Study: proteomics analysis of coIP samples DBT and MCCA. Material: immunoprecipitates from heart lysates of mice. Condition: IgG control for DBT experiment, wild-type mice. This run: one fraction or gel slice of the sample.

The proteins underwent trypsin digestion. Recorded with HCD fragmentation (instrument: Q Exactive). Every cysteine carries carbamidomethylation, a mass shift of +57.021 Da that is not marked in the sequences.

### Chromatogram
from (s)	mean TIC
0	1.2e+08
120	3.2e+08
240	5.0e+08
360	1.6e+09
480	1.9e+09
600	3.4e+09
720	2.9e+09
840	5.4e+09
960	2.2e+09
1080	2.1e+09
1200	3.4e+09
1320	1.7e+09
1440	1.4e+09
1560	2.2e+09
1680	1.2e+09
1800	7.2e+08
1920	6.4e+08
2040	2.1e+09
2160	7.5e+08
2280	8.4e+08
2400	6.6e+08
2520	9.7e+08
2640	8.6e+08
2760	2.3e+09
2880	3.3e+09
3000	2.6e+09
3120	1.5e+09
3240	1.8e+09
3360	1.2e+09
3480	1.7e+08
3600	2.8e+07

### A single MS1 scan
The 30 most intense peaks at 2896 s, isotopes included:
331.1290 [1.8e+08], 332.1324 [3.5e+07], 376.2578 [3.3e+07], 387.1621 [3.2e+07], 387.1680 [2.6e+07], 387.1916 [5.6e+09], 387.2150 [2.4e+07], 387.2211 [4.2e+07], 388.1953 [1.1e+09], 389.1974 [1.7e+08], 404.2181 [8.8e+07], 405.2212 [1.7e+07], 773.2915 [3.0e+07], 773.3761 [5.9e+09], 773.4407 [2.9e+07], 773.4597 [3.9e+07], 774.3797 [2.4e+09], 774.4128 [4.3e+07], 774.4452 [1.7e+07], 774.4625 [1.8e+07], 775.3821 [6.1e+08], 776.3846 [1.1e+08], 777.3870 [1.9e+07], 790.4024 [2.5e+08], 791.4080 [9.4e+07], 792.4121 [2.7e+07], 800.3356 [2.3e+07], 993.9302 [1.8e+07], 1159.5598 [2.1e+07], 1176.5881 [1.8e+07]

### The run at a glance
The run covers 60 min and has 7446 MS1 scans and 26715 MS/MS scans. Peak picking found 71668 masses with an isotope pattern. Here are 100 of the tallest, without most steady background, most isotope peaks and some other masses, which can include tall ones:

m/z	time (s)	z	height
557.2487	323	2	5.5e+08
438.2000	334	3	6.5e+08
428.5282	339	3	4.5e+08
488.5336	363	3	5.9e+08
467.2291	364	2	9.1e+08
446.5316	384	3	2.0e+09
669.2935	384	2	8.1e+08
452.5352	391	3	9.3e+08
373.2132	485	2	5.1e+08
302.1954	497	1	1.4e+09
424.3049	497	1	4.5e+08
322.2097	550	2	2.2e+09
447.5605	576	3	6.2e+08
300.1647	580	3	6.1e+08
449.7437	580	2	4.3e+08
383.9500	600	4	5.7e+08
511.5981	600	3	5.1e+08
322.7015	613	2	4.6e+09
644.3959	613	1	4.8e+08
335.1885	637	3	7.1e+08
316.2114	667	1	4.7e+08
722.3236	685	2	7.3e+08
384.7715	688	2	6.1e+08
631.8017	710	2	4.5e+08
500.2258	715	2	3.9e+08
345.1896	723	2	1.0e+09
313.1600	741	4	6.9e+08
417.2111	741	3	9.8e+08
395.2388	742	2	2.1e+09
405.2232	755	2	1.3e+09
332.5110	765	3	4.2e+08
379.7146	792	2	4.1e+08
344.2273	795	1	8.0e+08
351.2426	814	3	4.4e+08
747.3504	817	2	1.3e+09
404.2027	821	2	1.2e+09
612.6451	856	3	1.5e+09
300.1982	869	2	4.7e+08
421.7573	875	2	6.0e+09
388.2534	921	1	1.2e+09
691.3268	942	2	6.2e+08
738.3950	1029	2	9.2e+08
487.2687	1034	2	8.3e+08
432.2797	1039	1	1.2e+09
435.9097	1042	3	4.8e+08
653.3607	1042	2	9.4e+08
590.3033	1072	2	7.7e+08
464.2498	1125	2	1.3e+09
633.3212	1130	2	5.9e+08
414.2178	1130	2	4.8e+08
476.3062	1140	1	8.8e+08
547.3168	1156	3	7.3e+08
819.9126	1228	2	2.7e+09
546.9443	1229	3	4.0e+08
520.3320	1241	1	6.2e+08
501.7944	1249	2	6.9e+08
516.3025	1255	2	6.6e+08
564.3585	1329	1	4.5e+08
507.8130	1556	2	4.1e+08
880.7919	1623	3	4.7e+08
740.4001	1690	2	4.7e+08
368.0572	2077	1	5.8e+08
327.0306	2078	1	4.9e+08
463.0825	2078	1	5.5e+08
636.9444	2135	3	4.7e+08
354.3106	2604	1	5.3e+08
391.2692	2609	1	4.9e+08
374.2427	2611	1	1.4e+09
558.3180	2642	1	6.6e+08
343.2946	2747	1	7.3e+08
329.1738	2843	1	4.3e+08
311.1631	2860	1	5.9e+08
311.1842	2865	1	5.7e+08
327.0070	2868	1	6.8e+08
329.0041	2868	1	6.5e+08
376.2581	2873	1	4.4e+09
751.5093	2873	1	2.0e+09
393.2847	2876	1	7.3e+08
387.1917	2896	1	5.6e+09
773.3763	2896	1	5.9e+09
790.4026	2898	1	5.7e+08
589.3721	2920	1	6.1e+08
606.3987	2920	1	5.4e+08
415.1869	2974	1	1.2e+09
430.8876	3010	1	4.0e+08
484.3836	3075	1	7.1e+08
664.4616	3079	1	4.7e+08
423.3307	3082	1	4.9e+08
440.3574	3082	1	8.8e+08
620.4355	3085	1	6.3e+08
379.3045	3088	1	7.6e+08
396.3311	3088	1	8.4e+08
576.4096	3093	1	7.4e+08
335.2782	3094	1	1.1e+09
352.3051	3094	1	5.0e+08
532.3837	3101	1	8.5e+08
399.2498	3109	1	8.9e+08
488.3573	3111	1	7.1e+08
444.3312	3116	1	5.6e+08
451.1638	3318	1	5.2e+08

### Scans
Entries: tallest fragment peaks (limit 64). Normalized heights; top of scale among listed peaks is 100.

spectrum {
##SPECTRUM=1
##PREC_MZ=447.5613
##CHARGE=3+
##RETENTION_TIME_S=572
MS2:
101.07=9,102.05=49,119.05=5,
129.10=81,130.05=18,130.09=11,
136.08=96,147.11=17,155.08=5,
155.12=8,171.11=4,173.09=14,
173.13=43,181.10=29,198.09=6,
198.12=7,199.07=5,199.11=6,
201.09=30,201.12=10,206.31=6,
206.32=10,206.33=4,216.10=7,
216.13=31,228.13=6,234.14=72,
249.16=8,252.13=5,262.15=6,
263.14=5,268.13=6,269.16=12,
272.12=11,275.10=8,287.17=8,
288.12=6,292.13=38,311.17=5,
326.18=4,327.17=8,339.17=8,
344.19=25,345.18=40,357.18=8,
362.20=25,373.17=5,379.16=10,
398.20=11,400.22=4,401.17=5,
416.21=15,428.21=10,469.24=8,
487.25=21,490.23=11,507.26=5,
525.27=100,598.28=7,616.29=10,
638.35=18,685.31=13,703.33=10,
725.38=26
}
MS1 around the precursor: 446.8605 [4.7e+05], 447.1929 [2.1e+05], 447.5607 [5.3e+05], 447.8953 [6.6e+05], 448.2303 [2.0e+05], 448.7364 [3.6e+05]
Plausible peptides:
#1 SKAEAESLYQSK - 0.99
Fragment ions: 147.11 [y1] | 234.14 [y2] | 362.20 [y3] | 525.27 [y4] | 263.14 [y4^2] | 638.35 [y5] | 725.38 [y6] | 216.13 [b2] | 287.17 [b3] | 416.21 [b4] | 487.25 [b5] | 616.29 [b6] | 703.33 [b7] | 129.10 [y1-H2O] | 130.09 [y1-NH3] | 344.19 [y3-H2O] | 345.18 [y3-NH3] | 173.09 [y3-NH3^2] | 507.26 [y4-H2O] | 198.12 [b2-H2O] | 199.11 [b2-NH3] | 269.16 [b3-H2O] | 398.20 [b4-H2O] | 469.24 [b5-H2O] | 598.28 [b6-H2O] | 685.31 [b7-H2O] | 173.13 [internal SL-CO] | 198.09 [internal QS-H2O] | 201.09 [internal AE] | 201.12 [internal SL] | 216.10 [internal QS] | 272.12 [internal AEA] | 288.12 [internal AES] | 292.13 [internal YQ] | 379.16 [internal YQS] | 400.22 [internal KAEA] | 401.17 [internal AEAE] | 101.07 [imm. Q] | 102.05 [imm. E] | 136.08 [imm. Y]

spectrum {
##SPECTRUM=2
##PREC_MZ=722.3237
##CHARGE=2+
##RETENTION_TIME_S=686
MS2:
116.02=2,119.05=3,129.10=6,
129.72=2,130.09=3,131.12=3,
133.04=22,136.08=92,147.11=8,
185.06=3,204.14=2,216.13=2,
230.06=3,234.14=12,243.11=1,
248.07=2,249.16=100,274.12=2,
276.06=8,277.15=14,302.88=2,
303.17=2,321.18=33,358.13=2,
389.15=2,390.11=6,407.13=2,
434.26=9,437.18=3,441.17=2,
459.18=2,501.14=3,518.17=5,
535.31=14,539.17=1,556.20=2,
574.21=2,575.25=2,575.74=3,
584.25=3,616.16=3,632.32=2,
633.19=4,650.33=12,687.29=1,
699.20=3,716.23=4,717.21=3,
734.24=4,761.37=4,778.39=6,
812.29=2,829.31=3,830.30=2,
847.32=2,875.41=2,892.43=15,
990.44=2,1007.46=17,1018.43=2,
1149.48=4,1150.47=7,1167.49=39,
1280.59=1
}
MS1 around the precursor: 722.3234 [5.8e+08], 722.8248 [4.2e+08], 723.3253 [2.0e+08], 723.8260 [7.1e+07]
Plausible peptides:
#1 YICDNQDTISSK - 0.99
Fragment ions: 147.11 [y1] | 234.14 [y2] | 321.18 [y3] | 434.26 [y4] | 535.31 [y5] | 650.33 [y6] | 778.39 [y7] | 892.43 [y8] | 1007.46 [y9] | 1167.49 [y10] | 584.25 [y10^2] | 277.15 [b2] | 437.18 [b3] | 129.10 [y1-H2O] | 130.09 [y1-NH3] | 216.13 [y2-H2O] | 303.17 [y3-H2O] | 632.32 [y6-H2O] | 761.37 [y7-NH3] | 875.41 [y8-NH3] | 990.44 [y9-NH3] | 1149.48 [y10-H2O] | 1150.47 [y10-NH3] | 575.25 [y10-H2O^2] | 575.74 [y10-NH3^2] | 249.16 [a2] | 243.11 [internal NQ] | 248.07 [internal CD-CO] | 274.12 [internal IC] | 276.06 [internal CD] | 358.13 [internal DNQ] | 389.15 [internal ICD] | 390.11 [internal CDN] | 459.18 [internal NQDT] | 518.17 [internal CDNQ] | 133.04 [imm. C(cam)] | 136.08 [imm. Y]

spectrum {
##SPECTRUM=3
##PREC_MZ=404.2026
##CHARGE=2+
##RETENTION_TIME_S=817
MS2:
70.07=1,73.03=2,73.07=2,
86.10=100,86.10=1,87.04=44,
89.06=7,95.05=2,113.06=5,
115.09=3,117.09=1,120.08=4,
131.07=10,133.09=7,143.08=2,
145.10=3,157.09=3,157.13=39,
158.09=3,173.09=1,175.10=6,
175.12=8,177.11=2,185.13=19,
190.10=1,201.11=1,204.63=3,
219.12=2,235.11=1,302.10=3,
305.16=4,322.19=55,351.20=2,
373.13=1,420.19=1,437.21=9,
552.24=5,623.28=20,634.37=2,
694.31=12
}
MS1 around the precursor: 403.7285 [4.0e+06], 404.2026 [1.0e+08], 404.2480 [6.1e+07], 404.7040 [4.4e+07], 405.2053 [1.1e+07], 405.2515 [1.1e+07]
Plausible peptides:
#1 LAADDFR - 0.99
Fragment ions: 175.12 [y1] | 322.19 [y2] | 437.21 [y3] | 552.24 [y4] | 623.28 [y5] | 694.31 [y6] | 185.13 [b2] | 158.09 [y1-NH3] | 305.16 [y2-NH3] | 420.19 [y3-NH3] | 157.13 [a2] | 115.09 [internal AA-CO] | 143.08 [internal AA] | 302.10 [internal ADD] | 373.13 [internal AADD] | 86.10 [imm. L/I] | 120.08 [imm. F]

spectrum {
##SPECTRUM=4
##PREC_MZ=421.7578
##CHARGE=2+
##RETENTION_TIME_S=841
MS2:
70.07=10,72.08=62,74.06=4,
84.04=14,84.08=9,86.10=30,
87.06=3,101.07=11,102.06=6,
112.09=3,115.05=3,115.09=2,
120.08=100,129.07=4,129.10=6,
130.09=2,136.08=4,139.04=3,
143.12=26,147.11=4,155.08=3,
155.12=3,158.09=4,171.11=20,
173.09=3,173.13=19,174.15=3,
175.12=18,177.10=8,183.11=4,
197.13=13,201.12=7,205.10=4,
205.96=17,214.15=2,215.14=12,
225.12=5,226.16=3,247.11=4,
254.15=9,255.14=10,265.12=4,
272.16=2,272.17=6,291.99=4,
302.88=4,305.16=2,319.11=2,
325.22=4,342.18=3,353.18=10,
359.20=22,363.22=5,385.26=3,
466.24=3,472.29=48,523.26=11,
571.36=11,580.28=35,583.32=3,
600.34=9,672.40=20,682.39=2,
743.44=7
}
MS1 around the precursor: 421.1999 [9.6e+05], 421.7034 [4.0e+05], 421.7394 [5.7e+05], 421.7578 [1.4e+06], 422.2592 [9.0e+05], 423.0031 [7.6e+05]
Plausible peptides:
#1 VATVSLPR - 0.99
Fragment ions: 175.12 [y1] | 272.17 [y2] | 385.26 [y3] | 472.29 [y4] | 672.40 [y6] | 743.44 [y7] | 171.11 [b2] | 272.16 [b3] | 158.09 [y1-NH3] | 255.14 [y2-NH3] | 363.22 [y7-H2O^2] | 254.15 [b3-H2O] | 143.12 [a2] | 155.08 [internal AT-H2O] | 173.09 [internal AT] | 173.13 [internal TV-CO] | 183.11 [internal TV-H2O] | 201.12 [internal TV] | 70.07 [imm. P] | 72.08 [imm. V] | 74.06 [imm. T] | 86.10 [imm. L/I] | 112.09 [imm. R-NH3]

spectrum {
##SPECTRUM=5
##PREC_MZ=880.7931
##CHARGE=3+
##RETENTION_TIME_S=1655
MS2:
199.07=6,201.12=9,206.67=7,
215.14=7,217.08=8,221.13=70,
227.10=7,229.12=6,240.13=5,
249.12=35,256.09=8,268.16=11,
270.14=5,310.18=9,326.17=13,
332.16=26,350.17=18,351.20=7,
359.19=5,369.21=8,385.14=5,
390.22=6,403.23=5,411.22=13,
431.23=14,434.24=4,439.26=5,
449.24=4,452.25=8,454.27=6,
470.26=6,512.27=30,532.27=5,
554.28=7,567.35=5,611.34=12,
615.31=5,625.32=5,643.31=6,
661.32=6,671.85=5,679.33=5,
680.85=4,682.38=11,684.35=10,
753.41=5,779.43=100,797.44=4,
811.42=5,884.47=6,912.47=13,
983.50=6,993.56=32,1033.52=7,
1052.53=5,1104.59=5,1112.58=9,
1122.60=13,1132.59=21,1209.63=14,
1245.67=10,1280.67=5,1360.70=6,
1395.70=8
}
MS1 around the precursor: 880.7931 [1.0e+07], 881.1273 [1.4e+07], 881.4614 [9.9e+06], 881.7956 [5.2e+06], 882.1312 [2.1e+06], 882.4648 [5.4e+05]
Plausible peptides:
#1 TFTVTEKPEVIDASELTPAVTTYK - 0.99
Fragment ions: 310.18 [y2] | 411.22 [y3] | 512.27 [y4] | 611.34 [y5] | 682.38 [y6] | 779.43 [y7] | 390.22 [y7^2] | 993.56 [y9] | 1122.60 [y10] | 1209.63 [y11] | 1280.67 [y12] | 1395.70 [y13] | 249.12 [b2] | 350.17 [b3] | 449.24 [b4] | 679.33 [b6] | 1033.52 [b9] | 1132.59 [b10] | 1245.67 [b11] | 1360.70 [b12] | 680.85 [b12^2] | 1104.59 [y10-H2O] | 332.16 [b3-H2O] | 431.23 [b4-H2O] | 532.27 [b5-H2O] | 661.32 [b6-H2O] | 671.85 [b12-H2O^2] | 221.13 [a2] | 199.07 [internal SE-H2O] | 201.12 [internal TV] | 215.14 [internal LT] | 217.08 [internal SE] | 227.10 [internal PE] | 229.12 [internal EV] | 268.16 [internal PAV] | 270.14 [internal TPA] | 326.17 [internal PEV] | 359.19 [internal TEK] | 369.21 [internal TPAV] | 439.26 [internal PEVI] | 454.27 [internal KPEV] | 470.26 [internal PAVTT] | 554.28 [internal PEVID] | 625.32 [internal PEVIDA]

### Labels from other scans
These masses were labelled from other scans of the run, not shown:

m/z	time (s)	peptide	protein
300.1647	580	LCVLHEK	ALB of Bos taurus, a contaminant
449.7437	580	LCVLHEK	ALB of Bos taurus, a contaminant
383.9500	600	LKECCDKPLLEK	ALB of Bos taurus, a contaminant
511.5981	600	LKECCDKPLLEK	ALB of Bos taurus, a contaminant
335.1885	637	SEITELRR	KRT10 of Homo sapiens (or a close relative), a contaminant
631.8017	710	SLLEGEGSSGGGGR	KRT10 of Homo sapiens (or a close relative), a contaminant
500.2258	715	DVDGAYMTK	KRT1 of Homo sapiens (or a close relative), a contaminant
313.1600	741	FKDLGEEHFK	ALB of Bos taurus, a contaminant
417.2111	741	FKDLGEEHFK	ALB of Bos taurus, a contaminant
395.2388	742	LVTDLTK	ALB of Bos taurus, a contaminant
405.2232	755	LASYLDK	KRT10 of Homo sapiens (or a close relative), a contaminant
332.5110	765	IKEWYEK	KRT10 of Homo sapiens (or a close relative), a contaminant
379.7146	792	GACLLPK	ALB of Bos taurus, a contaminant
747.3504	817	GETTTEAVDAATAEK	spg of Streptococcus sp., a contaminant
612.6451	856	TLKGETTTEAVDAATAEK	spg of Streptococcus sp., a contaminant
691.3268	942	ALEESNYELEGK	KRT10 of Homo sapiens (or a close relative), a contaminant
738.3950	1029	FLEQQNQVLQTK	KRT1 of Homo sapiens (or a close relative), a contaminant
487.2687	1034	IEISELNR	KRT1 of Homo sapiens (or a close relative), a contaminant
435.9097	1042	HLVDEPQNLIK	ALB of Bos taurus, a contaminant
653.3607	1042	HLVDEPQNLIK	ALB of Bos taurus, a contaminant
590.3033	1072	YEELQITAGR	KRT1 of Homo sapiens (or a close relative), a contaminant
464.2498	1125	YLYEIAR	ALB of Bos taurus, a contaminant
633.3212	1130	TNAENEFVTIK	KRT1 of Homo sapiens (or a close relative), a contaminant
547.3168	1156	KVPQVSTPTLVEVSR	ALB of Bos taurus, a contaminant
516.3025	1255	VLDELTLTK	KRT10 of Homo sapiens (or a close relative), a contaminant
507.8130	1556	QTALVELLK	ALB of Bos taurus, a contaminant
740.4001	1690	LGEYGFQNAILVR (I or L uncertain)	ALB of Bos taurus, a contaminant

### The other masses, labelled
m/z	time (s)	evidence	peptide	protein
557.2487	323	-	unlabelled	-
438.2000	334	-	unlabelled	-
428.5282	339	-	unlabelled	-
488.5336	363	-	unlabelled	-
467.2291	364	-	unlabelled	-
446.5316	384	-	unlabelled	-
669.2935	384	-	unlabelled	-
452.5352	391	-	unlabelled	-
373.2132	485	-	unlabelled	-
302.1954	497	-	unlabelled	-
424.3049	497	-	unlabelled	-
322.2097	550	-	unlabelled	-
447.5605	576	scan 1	SKAEAESLYQSK	KRT1 of Homo sapiens (or a close relative), a contaminant
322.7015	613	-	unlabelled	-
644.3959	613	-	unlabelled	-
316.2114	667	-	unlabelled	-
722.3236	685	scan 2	YICDNQDTISSK	ALB of Bos taurus, a contaminant
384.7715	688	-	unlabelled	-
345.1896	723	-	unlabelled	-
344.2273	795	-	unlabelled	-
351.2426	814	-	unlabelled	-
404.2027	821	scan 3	LAADDFR	KRT10 of Homo sapiens (or a close relative), a contaminant
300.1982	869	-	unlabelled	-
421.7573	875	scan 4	VATVSLPR	Trypsin (P00761) of Sus scrofa, a contaminant
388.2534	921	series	likely a PEG-type polymer or detergent, in a series 44.026 Da apart in neutral mass	-
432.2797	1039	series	likely a PEG-type polymer or detergent, in a series 44.026 Da apart in neutral mass	-
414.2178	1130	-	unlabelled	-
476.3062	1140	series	likely a PEG-type polymer or detergent, in a series 44.026 Da apart in neutral mass	-
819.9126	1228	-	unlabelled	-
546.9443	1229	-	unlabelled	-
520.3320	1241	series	likely a PEG-type polymer or detergent, in a series 44.026 Da apart in neutral mass	-
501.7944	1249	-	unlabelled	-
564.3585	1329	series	likely a PEG-type polymer or detergent, in a series 44.026 Da apart in neutral mass	-
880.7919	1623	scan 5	TFTVTEKPEVIDASELTPAVTTYK	spg of Streptococcus sp., a contaminant
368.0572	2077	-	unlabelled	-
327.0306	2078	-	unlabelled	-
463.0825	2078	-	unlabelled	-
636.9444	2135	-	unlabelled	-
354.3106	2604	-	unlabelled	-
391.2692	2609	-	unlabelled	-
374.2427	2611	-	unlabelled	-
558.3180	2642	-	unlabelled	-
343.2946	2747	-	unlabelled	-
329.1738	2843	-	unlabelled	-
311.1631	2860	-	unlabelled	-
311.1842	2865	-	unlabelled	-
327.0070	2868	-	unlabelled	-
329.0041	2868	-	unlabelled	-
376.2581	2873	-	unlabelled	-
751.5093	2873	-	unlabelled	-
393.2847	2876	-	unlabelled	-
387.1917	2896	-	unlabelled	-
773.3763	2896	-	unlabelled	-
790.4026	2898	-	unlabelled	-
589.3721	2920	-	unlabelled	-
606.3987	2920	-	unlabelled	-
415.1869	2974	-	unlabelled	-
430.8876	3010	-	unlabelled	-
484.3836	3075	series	likely a PEG-type polymer or detergent, in a series 44.026 Da apart in neutral mass	-
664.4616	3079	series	likely a PEG-type polymer or detergent, in a series 44.026 Da apart in neutral mass	-
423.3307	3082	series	likely a PEG-type polymer or detergent, in a series 44.026 Da apart in neutral mass	-
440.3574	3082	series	likely a PEG-type polymer or detergent, in a series 44.026 Da apart in neutral mass	-
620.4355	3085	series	likely a PEG-type polymer or detergent, in a series 44.026 Da apart in neutral mass	-
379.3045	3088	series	likely a PEG-type polymer or detergent, in a series 44.026 Da apart in neutral mass	-
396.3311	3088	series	likely a PEG-type polymer or detergent, in a series 44.026 Da apart in neutral mass	-
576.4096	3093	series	likely a PEG-type polymer or detergent, in a series 44.026 Da apart in neutral mass	-
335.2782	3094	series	likely a PEG-type polymer or detergent, in a series 44.026 Da apart in neutral mass	-
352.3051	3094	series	likely a PEG-type polymer or detergent, in a series 44.026 Da apart in neutral mass	-
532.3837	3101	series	likely a PEG-type polymer or detergent, in a series 44.026 Da apart in neutral mass	-
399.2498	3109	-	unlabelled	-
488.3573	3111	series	likely a PEG-type polymer or detergent, in a series 44.026 Da apart in neutral mass	-
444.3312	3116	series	likely a PEG-type polymer or detergent, in a series 44.026 Da apart in neutral mass	-
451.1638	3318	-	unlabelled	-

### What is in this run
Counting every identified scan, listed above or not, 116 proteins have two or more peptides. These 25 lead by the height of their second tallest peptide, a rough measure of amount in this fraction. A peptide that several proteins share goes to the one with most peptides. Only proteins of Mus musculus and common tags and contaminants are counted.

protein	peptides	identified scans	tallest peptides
Albumin (ALB, P02769, Bos taurus), a common contaminant	92	471	2.1e+09 1.4e+09 1.3e+09
Immunoglobulin G-binding protein G (spg, P06654, Streptococcus sp.), a common contaminant	52	207	1.5e+09 1.3e+09 4.7e+08
Keratin, type I cytoskeletal 10 (KRT10, P13645, Homo sapiens), a common contaminant	48	174	1.3e+09 1.2e+09 7.1e+08
Keratin, type II cytoskeletal 1 (KRT1, P04264, Homo sapiens), a common contaminant	69	290	1.1e+09 1.0e+09 9.2e+08
Keratin, type I cytoskeletal 9 (KRT9, P35527, Homo sapiens), a common contaminant	46	155	4.5e+08 3.4e+08 2.8e+08
Keratin, type II cytoskeletal 2 epidermal (KRT2, P35908, Homo sapiens), a common contaminant	57	129	4.7e+08 3.3e+08 3.0e+08
Trypsin (P00761, Sus scrofa), a common contaminant	8	60	6.0e+09 1.0e+08 3.2e+07
Keratin, type II cytoskeletal 5 (KRT5, P13647, Homo sapiens), a common contaminant	38	66	1.0e+08 9.9e+07 9.5e+07
Keratin, type I cytoskeletal 14 (KRT14, P02533, Homo sapiens), a common contaminant	30	60	1.0e+08 8.2e+07 7.7e+07
Albumin (ALB, P02768, Homo sapiens), a common contaminant	26	33	4.5e+07 3.9e+07 1.9e+07
Myosin-6 (Myh6, Q02566)	97	140	2.2e+07 2.2e+07 2.1e+07
Keratin, type II cytoskeletal 6A (KRT6A, P02538, Homo sapiens), a common contaminant	23	28	1.9e+07 1.9e+07 1.8e+07
Serotransferrin (TF, Q29443, Bos taurus), a common contaminant	30	38	2.4e+07 1.8e+07 1.7e+07
Titin (Ttn, A2ASS6)	729	855	1.7e+07 1.7e+07 1.3e+07
Keratin, type I cytoskeletal 16 (KRT16, P08779, Homo sapiens), a common contaminant	17	28	2.1e+07 1.4e+07 1.1e+07
Keratin, type I cytoskeletal 17 (Krt17, Q9QWL7), a common contaminant	8	10	1.5e+07 1.4e+07 6.6e+06
Basement membrane-specific heparan sulfate proteoglycan core protein (Hspg2, Q05793)	70	90	1.8e+07 1.2e+07 1.2e+07
Hornerin (HRNR, Q86YZ3, Homo sapiens), a common contaminant	14	18	5.9e+07 1.1e+07 4.4e+06
ADP/ATP translocase 1 (Slc25a4, P48962)	13	15	2.4e+07 9.8e+06 9.4e+06
Keratin, type I cytoskeletal 17 (KRT17, Q04695, Homo sapiens), a common contaminant	5	6	1.9e+07 9.1e+06 8.8e+06
trypsin (Try10, Q792Z1)	2	6	1.7e+07 9.0e+06
Desmoplakin (Dsp, E9Q557)	62	67	9.4e+06 8.3e+06 8.0e+06
Obscurin (Obscn, A2AAJ9)	16	17	1.1e+07 8.3e+06 5.2e+06
Complement C4-B (C4b, P01029)	5	5	9.5e+06 7.3e+06 3.8e+06
Collagen alpha-1(IV) chain (Col4a1, P02463)	5	5	7.2e+06 7.2e+06 2.1e+06